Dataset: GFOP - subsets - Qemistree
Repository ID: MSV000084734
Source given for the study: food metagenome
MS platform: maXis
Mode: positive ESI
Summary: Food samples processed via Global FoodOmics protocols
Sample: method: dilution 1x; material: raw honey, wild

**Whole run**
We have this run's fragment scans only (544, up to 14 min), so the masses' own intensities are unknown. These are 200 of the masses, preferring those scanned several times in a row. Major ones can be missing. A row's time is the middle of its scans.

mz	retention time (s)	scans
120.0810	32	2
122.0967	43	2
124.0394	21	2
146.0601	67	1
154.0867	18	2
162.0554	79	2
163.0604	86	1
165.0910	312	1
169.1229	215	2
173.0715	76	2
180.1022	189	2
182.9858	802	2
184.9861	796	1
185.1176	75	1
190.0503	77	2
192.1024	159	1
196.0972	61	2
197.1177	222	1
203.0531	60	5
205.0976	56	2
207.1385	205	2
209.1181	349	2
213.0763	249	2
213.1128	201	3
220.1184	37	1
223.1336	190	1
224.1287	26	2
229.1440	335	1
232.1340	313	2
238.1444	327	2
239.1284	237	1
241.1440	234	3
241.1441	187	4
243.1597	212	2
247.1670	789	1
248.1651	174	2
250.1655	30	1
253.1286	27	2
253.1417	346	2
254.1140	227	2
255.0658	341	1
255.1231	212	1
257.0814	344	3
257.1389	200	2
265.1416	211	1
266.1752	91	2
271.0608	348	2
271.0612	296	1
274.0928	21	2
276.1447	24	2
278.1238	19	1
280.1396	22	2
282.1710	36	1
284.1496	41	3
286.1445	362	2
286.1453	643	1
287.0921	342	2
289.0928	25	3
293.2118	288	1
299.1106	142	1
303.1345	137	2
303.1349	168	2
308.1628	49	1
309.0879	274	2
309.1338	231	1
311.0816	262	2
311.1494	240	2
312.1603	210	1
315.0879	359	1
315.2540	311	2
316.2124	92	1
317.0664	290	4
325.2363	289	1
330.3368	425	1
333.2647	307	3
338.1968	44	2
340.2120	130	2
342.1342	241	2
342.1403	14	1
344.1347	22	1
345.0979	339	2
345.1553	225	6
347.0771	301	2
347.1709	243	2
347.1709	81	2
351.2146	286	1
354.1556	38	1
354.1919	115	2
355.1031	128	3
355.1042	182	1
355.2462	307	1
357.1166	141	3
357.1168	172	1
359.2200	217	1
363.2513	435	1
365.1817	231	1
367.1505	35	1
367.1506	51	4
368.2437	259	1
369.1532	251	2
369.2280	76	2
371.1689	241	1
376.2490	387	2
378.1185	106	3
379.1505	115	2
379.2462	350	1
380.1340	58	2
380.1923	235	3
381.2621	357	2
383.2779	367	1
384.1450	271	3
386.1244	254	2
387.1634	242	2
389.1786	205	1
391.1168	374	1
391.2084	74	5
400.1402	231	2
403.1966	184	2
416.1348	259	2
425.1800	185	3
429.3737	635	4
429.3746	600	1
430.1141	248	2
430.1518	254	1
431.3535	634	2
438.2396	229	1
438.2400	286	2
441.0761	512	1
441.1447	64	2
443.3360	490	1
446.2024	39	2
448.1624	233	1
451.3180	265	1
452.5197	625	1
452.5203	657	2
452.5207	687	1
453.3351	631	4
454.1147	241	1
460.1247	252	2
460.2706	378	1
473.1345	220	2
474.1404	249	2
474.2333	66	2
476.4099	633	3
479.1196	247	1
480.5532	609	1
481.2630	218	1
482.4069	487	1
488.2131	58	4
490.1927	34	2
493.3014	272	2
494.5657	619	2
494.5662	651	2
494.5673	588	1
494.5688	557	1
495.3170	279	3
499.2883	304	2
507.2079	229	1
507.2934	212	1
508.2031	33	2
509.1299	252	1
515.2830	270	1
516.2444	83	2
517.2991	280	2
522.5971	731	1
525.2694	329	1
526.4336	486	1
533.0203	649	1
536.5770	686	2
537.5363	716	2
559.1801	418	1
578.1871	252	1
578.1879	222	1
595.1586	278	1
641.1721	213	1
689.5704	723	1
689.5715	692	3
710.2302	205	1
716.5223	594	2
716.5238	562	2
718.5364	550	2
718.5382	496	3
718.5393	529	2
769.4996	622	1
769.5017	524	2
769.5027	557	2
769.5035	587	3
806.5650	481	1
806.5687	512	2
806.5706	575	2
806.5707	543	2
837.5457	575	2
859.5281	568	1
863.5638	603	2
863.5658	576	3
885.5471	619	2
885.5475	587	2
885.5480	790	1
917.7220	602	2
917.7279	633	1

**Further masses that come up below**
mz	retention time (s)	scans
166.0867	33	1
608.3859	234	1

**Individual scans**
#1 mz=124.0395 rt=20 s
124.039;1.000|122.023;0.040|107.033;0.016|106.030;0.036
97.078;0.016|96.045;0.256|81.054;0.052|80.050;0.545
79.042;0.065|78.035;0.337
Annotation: [M+H]+, C6H5NO2, O=C(O)c1cccnc1, nicotinic acid [level 2] Ambiguous: Isonicotinic acid (O=C(O)c1ccncc1) fits too. (Pyridines and derivatives).
Assigned peaks: m/z 78.035 C5H4N+ loss of CH2O2; m/z 80.050 C5H6N+ loss of CO2; m/z 96.045 C5H6NO+ loss of CO; m/z 106.030 C6H4NO+ loss of H2O; m/z 124.039 C6H6NO2+ (precursor)

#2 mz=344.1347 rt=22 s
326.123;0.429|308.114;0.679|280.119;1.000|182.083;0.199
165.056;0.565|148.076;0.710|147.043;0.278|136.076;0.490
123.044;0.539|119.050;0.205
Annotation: [M+H]+ of C15H21NO8; probably N-Fructosyl tyrosine, O=C(O)C(Cc1ccc(O)cc1)NCC1(O)OC(CO)C(O)C1O or a near isomer. Likely class: Carboxylic acids and derivatives.
Structure candidates for C15H21NO8 [M+H]+, most likely first: N-(1-deoxy-fructopyranos-1-yl)-tyrosine betaine, O=C(O)C(Cc1ccc(O)cc1)NCC1(O)OCC(O)C(O)C1O: 0.16; N-Fructosyl tyrosine, O=C(O)C(Cc1ccc(O)cc1)NCC1(O)OC(CO)C(O)C1O: 0.16; O=C(O)C(Cc1ccc(O)cc1)NCC(=O)C(O)C(O)C(O)CO: 0.04; something else: 0.64
Assigned peaks: m/z 119.050 C8H7O+; m/z 123.044 C7H7O2+; m/z 136.076 C8H10NO+; m/z 147.043 C9H7O2+; m/z 148.076 C9H10NO+; m/z 165.056 C9H9O3+; m/z 182.083 C9H12NO3+; m/z 280.119 C14H18NO5+ loss of CH2O2 + H2O; m/z 308.114 C15H18NO6+ loss of 2 H2O; m/z 326.123 C15H20NO7+ loss of H2O

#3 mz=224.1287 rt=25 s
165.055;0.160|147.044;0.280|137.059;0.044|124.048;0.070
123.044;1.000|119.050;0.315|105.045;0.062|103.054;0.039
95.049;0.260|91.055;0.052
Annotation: [M]+ of C12H18NO3, probably tyrosine betaine, C[N+](C)(C)C(Cc1ccc(O)cc1)C(=O)O.
Structure candidates for C12H18NO3 [M]+, most likely first: tyrosine betaine, C[N+](C)(C)C(Cc1ccc(O)cc1)C(=O)O: 0.72; something else: 0.28
Assigned peaks: m/z 91.055 C7H7+ benzyl/tropylium; m/z 95.049 C6H7O+ (piece *c1ccc(O)cc1); m/z 119.050 C8H7O+; m/z 123.044 C7H7O2+; m/z 147.044 C9H7O2+; m/z 165.055 C9H9O3+ (piece *C(Cc1ccc(O)cc1)C(=O)O)

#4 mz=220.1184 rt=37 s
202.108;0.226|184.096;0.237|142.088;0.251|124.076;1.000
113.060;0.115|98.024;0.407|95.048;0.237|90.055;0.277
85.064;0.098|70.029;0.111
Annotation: [M+H]+ of C9H17NO5: pantothenic acid, CC(C)(CO)C(O)C(=O)NCCC(=O)O. Likely class: Organooxygen compounds.
Structure candidates for C9H17NO5 [M+H]+, most likely first: pantothenic acid, CC(C)(CO)C(O)C(=O)NCCC(=O)O: 0.93; something else: 0.07
Assigned peaks: m/z 70.029 C3H4NO+; m/z 85.064 C5H9O+; m/z 90.055 C3H8NO2+; m/z 95.048 C6H7O+; m/z 98.024 C4H4NO2+; m/z 113.060 C6H9O2+; m/z 124.076 C7H10NO+; m/z 142.088 C7H12NO2+ loss of C2H6O3; m/z 184.096 C9H14NO3+ loss of 2 H2O; m/z 202.108 C9H16NO4+ loss of H2O

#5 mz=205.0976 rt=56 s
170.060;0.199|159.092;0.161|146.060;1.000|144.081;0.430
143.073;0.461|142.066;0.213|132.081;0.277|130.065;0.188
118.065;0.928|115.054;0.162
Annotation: [M+H]+ of Tryptophan (C11H12N2O2); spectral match. NC(Cc1c[nH]c2ccccc12)C(=O)O. Belongs to Indoles and derivatives.
Assigned peaks: m/z 115.054 C9H7+ loss of C2H6N2O2; m/z 118.065 C8H8N+ (piece *c1c[nH]c2ccccc12); m/z 130.065 C9H8N+ indolylmethyl (quinolinium); m/z 132.081 C9H10N+ (piece *Cc1c[nH]c2ccccc12); m/z 142.066 C10H8N+ loss of CH5NO2; m/z 143.073 C10H9N+•; m/z 144.081 C10H10N+ loss of CH3NO2; m/z 146.060 C9H8NO+ loss of C2H5NO; m/z 159.092 C10H11N2+ tryptophan immonium; m/z 170.060 C11H8NO+ loss of H2O + NH3

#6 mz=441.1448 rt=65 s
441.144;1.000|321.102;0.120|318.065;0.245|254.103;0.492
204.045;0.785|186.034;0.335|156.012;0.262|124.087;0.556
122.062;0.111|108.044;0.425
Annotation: [M+H]+ of C18H24N4O7S, probably Cc1cc(C)nc(NS(=O)(=O)c2ccc(NC3OC(CO)C(O)C(O)C3O)cc2)n1. Likely class: Benzene and substituted derivatives.
Structure candidates for C18H24N4O7S [M+H]+, most likely first: Cc1cc(C)nc(NS(=O)(=O)c2ccc(NC3OC(CO)C(O)C(O)C3O)cc2)n1: 0.77; something else: 0.23
Assigned peaks: m/z 108.044 C6H6NO+; m/z 124.087 C6H10N3+ (piece *Nc1nc(C)cc(C)n1); m/z 156.012 C6H6NO2S+; m/z 254.103 C12H16NO5+ (piece *c1ccc(NC2OC(CO)C(O)C(O)C2O)cc1); m/z 318.065 C12H16NO7S+ (piece *S(=O)(=O)c1ccc(NC2OC(CO)C(O)C(O)C2O)cc1); m/z 321.102 C14H17N4O3S+; m/z 441.144 C18H25N4O7S+ (precursor)

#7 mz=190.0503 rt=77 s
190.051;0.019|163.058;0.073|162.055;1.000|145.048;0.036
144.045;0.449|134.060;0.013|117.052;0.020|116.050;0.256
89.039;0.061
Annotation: Kynurenic acid, C10H7NO3, [M+H]+, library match (level 2). SMILES O=C(O)c1cc(=O)c2ccccc2[nH]1 Ambiguous: 1-oxo-1,2-dihydroisoquinoline-3-carboxylic acid (O=C(O)c1cc2ccccc2c(=O)[nH]1) fits too. (Organoheterocyclic compounds > Quinolines and derivatives).
Assigned peaks: m/z 89.039 C7H5+; m/z 116.050 C8H6N+ loss of C2H2O3; m/z 134.060 C8H8NO+ loss of C2O2; m/z 144.045 C9H6NO+ loss of CH2O2; m/z 162.055 C9H8NO2+ loss of CO; m/z 190.051 C10H8NO3+ (precursor)

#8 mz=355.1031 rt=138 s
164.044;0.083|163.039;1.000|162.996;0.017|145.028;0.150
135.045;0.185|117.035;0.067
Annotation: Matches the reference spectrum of Chlorogenic Acid. Formula C16H18O9, ion [M+H]+, structure O=C(C=Cc1ccc(O)c(O)c1)OC1CC(O)(C(=O)O)CC(O)C1O. Could also be Cryptochlorogenic acid (O=C(C=Cc1ccc(O)c(O)c1)OC1C(O)CC(O)(C(=O)O)CC1O). Class: Organooxygen compounds.
Assigned peaks: m/z 135.045 C8H7O2+; m/z 145.028 C9H5O2+; m/z 163.039 C9H7O3+

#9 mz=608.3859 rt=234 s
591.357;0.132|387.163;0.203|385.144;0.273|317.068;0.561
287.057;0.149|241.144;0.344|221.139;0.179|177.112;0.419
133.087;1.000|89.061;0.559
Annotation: [M+NH4]+ of C26H54O14, probably HO-PEG13-OH, OCCOCCOCCOCCOCCOCCOCCOCCOCCOCCOCCOCCOCCO. Likely class: Organooxygen compounds.
Structure candidates for C26H54O14 [M+NH4]+, most likely first: HO-PEG13-OH, OCCOCCOCCOCCOCCOCCOCCOCCOCCOCCOCCOCCOCCO: 0.85; something else: 0.15
Assigned peaks: m/z 89.061 C4H9O2+ (piece *CCOCCO); m/z 133.087 C6H13O3+ (piece *CCOCCOCCO); m/z 177.112 C8H17O4+ (piece *CCOCCOCCOCCO); m/z 221.139 C10H21O5+ (piece *CCOCCOCCOCCOCCO); m/z 241.144 C13H21O4+

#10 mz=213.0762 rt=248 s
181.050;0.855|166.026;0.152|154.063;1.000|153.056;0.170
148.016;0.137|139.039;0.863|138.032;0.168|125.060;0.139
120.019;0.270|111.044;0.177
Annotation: Tentatively Methyl syringate, COC(=O)c1cc(OC)c(O)c(OC)c1 or a related isomer (C10H12O5, [M+H]+). Likely class: Benzene and substituted derivatives.
Structure candidates for C10H12O5 [M+H]+, most likely first: Methyl syringate, COC(=O)c1cc(OC)c(O)c(OC)c1: 0.42; COC(=O)c1cc(O)c(OC)c(OC)c1: 0.19; something else: 0.39
Assigned peaks: m/z 111.044 C6H7O2+; m/z 125.060 C7H9O2+ loss of C3H4O3; m/z 138.032 C7H6O3+•; m/z 139.039 C7H7O3+ loss of C3H6O2; m/z 153.056 C8H9O3+ loss of C2H4O2; m/z 154.063 C8H10O3+•; m/z 166.026 C8H6O4+•; m/z 181.050 C9H9O4+ loss of CH4O

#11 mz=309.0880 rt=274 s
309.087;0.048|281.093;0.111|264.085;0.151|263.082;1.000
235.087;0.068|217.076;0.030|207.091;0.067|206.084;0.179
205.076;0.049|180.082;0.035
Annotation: [M+H]+ of C17H12N2O4, probably Flazin, O=C(O)c1cc2c([nH]c3ccccc32)c(-c2ccc(CO)o2)n1. Likely class: Harmala alkaloids.
Structure candidates for C17H12N2O4 [M+H]+, most likely first: Flazin, O=C(O)c1cc2c([nH]c3ccccc32)c(-c2ccc(CO)o2)n1: 0.81; something else: 0.19
Assigned peaks: m/z 205.076 C14H9N2+; m/z 206.084 C14H10N2+•; m/z 207.091 C14H11N2+; m/z 235.087 C15H11N2O+ loss of C2H2O3; m/z 263.082 C16H11N2O2+ loss of CH2O2; m/z 281.093 C16H13N2O3+ loss of CO; m/z 309.087 C17H13N2O4+ (precursor)

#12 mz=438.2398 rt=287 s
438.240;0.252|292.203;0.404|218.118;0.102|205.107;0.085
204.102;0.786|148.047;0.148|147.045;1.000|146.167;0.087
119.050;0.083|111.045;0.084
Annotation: [M+H]+ of C25H31N3O4; probably Dicoumaroyl Spermidine, O=C(C=Cc1ccc(O)cc1)NCCCCNCCCNC(=O)C=Cc1ccc(O)cc1 or a near isomer.
Structure candidates for C25H31N3O4 [M+H]+, most likely first: Dicoumaroyl Spermidine, O=C(C=Cc1ccc(O)cc1)NCCCCNCCCNC(=O)C=Cc1ccc(O)cc1: 0.39; O=C1CC(c2ccc(O)cc2)NCCCN(C(=O)C=Cc2ccc(O)cc2)CCCCN1: 0.07; something else: 0.54
Assigned peaks: m/z 111.045 C6H7O2+; m/z 119.050 C8H7O+; m/z 147.045 C9H7O2+; m/z 204.102 C12H14NO2+; m/z 218.118 C13H16NO2+; m/z 292.203 C16H26N3O2+; m/z 438.240 C25H32N3O4+ (precursor)

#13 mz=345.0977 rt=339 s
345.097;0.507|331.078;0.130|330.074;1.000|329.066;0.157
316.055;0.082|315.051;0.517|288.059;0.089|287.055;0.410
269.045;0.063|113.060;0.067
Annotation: Level 3: C18H16O7 | [M+H]+ | Pachypodol or isomer | COc1cc(O)c2c(=O)c(OC)c(-c3ccc(O)c(OC)c3)oc2c1 The spectrum does not separate it from Penduletin (COc1cc2oc(-c3ccc(O)cc3)c(OC)c(=O)c2c(O)c1OC). Belongs to Flavonoids.
Assigned peaks: m/z 287.055 C15H11O6+ loss of C3H6O; m/z 315.051 C16H11O7+ loss of C2H6; m/z 329.066 C17H13O7+ loss of CH4; m/z 330.074 C17H14O7+•; m/z 345.097 C18H17O7+ (precursor)

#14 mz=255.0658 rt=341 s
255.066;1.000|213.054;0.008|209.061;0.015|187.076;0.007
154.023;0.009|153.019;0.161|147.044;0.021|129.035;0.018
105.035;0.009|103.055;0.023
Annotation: Chrysin, C15H10O4, [M+H]+, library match (level 2). SMILES o1c(-c2ccccc2)cc(=O)c2c(O)cc(O)cc12 Ambiguous: 7,4'-Dihydroxyflavone (O=c1cc(-c2ccc(O)cc2)oc2cc(O)ccc12) fits too. Belongs to Phenylpropanoids and polyketides / Flavonoids.
Assigned peaks: m/z 103.055 C8H7+; m/z 129.035 C9H5O+; m/z 147.044 C9H7O2+; m/z 153.019 C7H5O4+; m/z 255.066 C15H11O4+ (precursor)

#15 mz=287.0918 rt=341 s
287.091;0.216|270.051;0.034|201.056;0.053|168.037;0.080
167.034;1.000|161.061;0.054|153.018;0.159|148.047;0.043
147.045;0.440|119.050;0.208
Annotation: Neutral formula C16H14O5 ([M+H]+); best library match Sakuranetin, SMILES COc1cc(O)c2c(c1)OC(c1ccc(O)cc1)CC2=O. Compound class: Flavonoids.
Assigned peaks: m/z 119.050 C8H7O+; m/z 147.045 C9H7O2+; m/z 167.034 C8H7O4+; m/z 287.091 C16H15O5+ (precursor)

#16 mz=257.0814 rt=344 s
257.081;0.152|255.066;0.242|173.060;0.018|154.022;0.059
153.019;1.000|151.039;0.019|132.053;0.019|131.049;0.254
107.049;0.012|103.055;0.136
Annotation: C15H12O4, seen as [M+H]+. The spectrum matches Pinocembrin, O=C1CC(c2ccccc2)Oc2cc(O)cc(O)c21 (MSI level 2). Belongs to Phenylpropanoids and polyketides > Flavonoids.
Assigned peaks: m/z 103.055 C8H7+; m/z 107.049 C7H7O+; m/z 131.049 C9H7O+; m/z 151.039 C8H7O3+; m/z 153.019 C7H5O4+; m/z 173.060 C11H9O2+ loss of C4H4O2; m/z 257.081 C15H13O4+ (precursor)

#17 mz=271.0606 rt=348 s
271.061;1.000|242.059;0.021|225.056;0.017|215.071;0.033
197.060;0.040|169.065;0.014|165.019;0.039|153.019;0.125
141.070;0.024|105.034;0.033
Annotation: [M+H]+ of Galangin (C15H10O5); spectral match. O=c1c(O)c(-c2ccccc2)oc2cc(O)cc(O)c12. (Phenylpropanoids and polyketides / Flavonoids).
Assigned peaks: m/z 105.034 C7H5O+; m/z 141.070 C11H9+; m/z 153.019 C7H5O4+; m/z 165.019 C8H5O4+; m/z 169.065 C12H9O+; m/z 197.060 C13H9O2+ loss of C2H2O3; m/z 215.071 C13H11O3+ loss of C2O2; m/z 225.056 C14H9O3+ loss of CH2O2; m/z 271.061 C15H11O5+ (precursor)

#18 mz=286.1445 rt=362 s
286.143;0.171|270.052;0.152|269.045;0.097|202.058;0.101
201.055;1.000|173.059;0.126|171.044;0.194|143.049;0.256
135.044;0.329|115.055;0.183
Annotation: Neutral formula C17H19NO3 ([M+H]+); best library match Piperine, SMILES C(=CC=CC(=O)N1CCCCC1)c1ccc2c(c1)OCO2. Belongs to Alkaloids and derivatives.
Assigned peaks: m/z 135.044 C8H7O2+; m/z 143.049 C10H7O+; m/z 171.044 C11H7O2+; m/z 173.059 C11H9O2+ (piece *C=CC=Cc1ccc2c(c1)OCO2); m/z 201.055 C12H9O3+ (piece *C(=O)C=CC=Cc1ccc2c(c1)OCO2); m/z 286.143 C17H20NO3+ (precursor)

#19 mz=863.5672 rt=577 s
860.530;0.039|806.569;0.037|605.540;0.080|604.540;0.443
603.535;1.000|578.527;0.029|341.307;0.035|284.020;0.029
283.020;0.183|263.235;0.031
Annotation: Probably PI 36:2, C45H83O13P, as [M+H]+. This ion alone may not settle the call.
Assigned peaks: m/z 603.535 C39H71O4+

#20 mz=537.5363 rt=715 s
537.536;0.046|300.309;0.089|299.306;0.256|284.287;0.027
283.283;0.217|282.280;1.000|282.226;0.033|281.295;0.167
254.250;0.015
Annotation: Tentatively N-[2-(hexadecanoylamino)ethyl]hexadecanamide, CCCCCCCCCCCCCCCC(=O)NCCNC(=O)CCCCCCCCCCCCCCC or a related isomer (C34H68N2O2, [M+H]+). Likely class: Fatty Acyls.
Assigned peaks: m/z 282.280 C18H36NO+; m/z 299.306 C18H39N2O+; m/z 537.536 C34H69N2O2+ (precursor)

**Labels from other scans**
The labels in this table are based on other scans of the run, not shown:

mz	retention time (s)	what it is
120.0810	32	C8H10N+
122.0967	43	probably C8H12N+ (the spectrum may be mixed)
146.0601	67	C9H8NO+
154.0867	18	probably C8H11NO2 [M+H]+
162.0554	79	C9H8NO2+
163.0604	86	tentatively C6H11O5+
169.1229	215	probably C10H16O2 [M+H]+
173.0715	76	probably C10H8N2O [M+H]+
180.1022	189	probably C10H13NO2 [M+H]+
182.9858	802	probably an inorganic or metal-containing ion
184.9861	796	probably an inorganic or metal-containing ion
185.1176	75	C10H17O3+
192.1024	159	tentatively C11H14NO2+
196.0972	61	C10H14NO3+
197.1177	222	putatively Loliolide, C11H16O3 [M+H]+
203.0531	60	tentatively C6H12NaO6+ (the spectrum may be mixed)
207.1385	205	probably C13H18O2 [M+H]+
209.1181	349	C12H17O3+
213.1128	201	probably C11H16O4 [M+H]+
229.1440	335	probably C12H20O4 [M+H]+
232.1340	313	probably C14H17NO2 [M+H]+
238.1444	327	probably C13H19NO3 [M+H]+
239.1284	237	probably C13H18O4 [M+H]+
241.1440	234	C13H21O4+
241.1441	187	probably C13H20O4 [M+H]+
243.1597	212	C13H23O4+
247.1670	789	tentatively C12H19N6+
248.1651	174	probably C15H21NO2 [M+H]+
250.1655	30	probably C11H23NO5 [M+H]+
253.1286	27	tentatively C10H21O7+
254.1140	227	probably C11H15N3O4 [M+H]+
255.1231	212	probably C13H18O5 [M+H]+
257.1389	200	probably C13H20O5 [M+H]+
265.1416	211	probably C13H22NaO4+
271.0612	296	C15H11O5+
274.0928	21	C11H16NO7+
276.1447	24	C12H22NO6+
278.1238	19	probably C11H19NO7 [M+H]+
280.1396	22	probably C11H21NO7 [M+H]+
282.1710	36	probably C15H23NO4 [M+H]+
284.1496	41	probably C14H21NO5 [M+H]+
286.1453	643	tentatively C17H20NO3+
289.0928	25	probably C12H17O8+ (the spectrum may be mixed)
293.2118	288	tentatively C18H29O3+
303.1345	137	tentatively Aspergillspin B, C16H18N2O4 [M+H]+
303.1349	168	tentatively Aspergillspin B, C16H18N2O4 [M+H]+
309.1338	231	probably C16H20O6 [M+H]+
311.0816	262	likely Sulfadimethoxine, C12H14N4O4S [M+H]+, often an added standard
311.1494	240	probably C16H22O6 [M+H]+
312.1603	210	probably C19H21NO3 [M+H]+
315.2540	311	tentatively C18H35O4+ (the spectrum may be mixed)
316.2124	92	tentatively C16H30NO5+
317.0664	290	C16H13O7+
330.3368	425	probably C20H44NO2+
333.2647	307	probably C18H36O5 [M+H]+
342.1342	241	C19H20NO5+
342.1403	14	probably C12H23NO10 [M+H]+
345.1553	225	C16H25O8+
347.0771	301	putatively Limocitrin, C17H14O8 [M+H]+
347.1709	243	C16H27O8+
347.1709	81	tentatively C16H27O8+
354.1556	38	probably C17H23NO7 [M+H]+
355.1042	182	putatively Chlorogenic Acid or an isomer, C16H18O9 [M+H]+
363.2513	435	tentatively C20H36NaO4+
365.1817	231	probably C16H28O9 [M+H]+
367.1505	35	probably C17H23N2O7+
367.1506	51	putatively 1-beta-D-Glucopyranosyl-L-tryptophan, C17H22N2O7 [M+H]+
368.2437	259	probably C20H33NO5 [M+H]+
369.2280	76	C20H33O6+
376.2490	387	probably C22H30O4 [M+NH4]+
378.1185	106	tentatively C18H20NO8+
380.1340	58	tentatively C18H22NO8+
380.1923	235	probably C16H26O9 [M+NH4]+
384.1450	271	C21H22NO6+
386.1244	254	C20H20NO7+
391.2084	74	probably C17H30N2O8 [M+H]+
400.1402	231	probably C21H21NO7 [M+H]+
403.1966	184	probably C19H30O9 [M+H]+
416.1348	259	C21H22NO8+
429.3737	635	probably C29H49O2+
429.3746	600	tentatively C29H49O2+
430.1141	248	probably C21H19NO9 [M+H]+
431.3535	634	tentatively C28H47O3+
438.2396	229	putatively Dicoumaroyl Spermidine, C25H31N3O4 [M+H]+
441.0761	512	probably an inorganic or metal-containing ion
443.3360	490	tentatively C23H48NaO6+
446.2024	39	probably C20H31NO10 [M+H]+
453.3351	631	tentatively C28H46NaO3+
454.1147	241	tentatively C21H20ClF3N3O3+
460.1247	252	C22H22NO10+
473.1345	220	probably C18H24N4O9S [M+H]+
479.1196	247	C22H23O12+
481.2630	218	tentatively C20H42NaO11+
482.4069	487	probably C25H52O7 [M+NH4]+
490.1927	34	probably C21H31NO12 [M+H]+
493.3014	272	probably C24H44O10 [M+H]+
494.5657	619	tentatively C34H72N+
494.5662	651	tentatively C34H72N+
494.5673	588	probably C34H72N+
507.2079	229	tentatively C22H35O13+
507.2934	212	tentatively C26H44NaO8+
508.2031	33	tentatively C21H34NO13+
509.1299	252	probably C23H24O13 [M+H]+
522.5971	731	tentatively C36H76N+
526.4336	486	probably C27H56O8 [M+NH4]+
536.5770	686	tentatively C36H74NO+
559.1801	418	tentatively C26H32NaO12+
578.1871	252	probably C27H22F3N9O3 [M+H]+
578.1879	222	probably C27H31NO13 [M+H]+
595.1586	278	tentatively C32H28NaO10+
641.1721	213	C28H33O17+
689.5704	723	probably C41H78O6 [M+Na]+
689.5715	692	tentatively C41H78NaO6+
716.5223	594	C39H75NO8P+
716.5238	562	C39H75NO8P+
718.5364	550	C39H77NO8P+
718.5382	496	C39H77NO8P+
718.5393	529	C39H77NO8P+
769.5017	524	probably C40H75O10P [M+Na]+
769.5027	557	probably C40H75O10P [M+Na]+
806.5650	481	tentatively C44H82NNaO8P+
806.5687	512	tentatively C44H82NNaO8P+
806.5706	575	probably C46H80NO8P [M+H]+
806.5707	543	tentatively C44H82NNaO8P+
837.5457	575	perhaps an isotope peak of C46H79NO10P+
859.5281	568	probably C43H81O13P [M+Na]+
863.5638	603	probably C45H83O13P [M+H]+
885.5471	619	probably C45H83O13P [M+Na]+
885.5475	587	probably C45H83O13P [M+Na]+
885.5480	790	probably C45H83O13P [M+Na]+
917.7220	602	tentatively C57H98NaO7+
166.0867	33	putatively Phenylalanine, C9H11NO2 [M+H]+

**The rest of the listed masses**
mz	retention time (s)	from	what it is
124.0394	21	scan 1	putatively nicotinic acid or an isomer, C6H5NO2 [M+H]+
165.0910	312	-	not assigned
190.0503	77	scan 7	putatively Kynurenic acid or an isomer, C10H7NO3 [M+H]+
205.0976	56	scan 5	putatively Tryptophan, C11H12N2O2 [M+H]+
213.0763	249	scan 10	tentatively Methyl syringate or an isomer, C10H12O5 [M+H]+
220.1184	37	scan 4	pantothenic acid, C9H17NO5 [M+H]+
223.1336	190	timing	probably [M+H-H2O]+ of the molecule that gives 241.1441 (C13H20O4)
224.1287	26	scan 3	likely tyrosine betaine, C12H18NO3 [M]+
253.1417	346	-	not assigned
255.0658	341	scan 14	putatively Chrysin or an isomer, C15H10O4 [M+H]+
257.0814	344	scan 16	putatively Pinocembrin, C15H12O4 [M+H]+
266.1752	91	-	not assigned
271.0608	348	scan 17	putatively Galangin, C15H10O5 [M+H]+
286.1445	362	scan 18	putatively Piperine, C17H19NO3 [M+H]+
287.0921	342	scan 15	putatively Sakuranetin, C16H14O5 [M+H]+
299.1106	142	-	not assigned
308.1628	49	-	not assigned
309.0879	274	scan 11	likely Flazin, C17H12N2O4 [M+H]+
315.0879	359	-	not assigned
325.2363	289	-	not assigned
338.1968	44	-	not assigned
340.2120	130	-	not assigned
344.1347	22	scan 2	likely N-Fructosyl tyrosine or an isomer, C15H21NO8 [M+H]+
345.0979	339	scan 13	tentatively Pachypodol or an isomer, C18H16O7 [M+H]+
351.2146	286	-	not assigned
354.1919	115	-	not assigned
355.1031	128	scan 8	putatively Chlorogenic Acid or an isomer, C16H18O9 [M+H]+
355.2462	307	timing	probably [M+Na]+ of the molecule that gives 333.2647 (C18H36O5)
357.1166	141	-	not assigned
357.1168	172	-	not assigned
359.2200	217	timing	probably [2M+Na]+ of the molecule that gives 169.1229 (C10H16O2)
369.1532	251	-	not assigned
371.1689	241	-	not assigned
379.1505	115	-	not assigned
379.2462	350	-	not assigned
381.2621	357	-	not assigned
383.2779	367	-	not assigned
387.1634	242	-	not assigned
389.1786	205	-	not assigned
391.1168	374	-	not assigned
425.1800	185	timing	probably [M+Na]+ of the molecule that gives 403.1966 (C19H30O9)
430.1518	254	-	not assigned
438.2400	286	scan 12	likely Dicoumaroyl Spermidine or an isomer, C25H31N3O4 [M+H]+
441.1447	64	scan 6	likely Cc1cc(C)nc(NS(=O)(=O)c2ccc(NC3OC(CO)C(O)C(O)C3O)cc2)n1, C18H24N4O7S [M+H]+
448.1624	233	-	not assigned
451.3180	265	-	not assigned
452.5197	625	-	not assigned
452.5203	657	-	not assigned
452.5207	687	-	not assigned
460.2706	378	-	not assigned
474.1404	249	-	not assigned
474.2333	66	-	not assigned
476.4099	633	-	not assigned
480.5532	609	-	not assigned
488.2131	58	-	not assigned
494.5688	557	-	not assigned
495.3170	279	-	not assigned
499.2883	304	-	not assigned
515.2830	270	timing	probably [M+Na]+ of the molecule that gives 493.3014 (C24H44O10)
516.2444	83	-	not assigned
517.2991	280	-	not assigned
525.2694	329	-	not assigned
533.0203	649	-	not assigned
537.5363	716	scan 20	tentatively N-[2-(hexadecanoylamino)ethyl]hexadecanamide or an isomer, C34H68N2O2 [M+H]+, usually a lab contaminant
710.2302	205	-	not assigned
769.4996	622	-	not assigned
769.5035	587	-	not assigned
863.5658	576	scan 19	likely PI 36:2, C45H83O13P [M+H]+
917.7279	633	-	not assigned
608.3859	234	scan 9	likely HO-PEG13-OH, C26H54O14 [M+NH4]+, usually a lab contaminant

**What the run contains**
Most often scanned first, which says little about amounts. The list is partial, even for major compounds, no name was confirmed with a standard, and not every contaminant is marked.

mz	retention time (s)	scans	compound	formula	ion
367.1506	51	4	putatively 1-beta-D-Glucopyranosyl-L-tryptophan	C17H22N2O7	[M+H]+
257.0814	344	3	putatively Pinocembrin	C15H12O4	[M+H]+
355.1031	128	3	putatively Chlorogenic Acid or an isomer	C16H18O9	[M+H]+
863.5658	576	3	likely PI 36:2	C45H83O13P	[M+H]+
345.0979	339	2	tentatively Pachypodol or an isomer	C18H16O7	[M+H]+
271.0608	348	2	putatively Galangin	C15H10O5	[M+H]+
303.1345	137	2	tentatively Aspergillspin B	C16H18N2O4	[M+H]+
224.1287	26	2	likely tyrosine betaine	C12H18NO3	[M]+
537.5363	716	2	tentatively N-[2-(hexadecanoylamino)ethyl]hexadecanamide or an isomer, usually a lab contaminant	C34H68N2O2	[M+H]+
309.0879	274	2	likely Flazin	C17H12N2O4	[M+H]+
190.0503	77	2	putatively Kynurenic acid or an isomer	C10H7NO3	[M+H]+
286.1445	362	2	putatively Piperine	C17H19NO3	[M+H]+
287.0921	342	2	putatively Sakuranetin	C16H14O5	[M+H]+
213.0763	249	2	tentatively Methyl syringate or an isomer	C10H12O5	[M+H]+
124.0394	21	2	putatively nicotinic acid or an isomer	C6H5NO2	[M+H]+
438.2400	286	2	likely Dicoumaroyl Spermidine or an isomer	C25H31N3O4	[M+H]+
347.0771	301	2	putatively Limocitrin	C17H14O8	[M+H]+
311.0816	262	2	likely Sulfadimethoxine, often an added standard	C12H14N4O4S	[M+H]+
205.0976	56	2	putatively Tryptophan	C11H12N2O2	[M+H]+
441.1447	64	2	likely Cc1cc(C)nc(NS(=O)(=O)c2ccc(NC3OC(CO)C(O)C(O)C3O)cc2)n1	C18H24N4O7S	[M+H]+
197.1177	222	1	putatively Loliolide	C11H16O3	[M+H]+
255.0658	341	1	putatively Chrysin or an isomer	C15H10O4	[M+H]+
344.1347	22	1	likely N-Fructosyl tyrosine or an isomer	C15H21NO8	[M+H]+
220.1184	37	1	pantothenic acid	C9H17NO5	[M+H]+
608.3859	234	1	likely HO-PEG13-OH, usually a lab contaminant	C26H54O14	[M+NH4]+
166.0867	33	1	putatively Phenylalanine	C9H11NO2	[M+H]+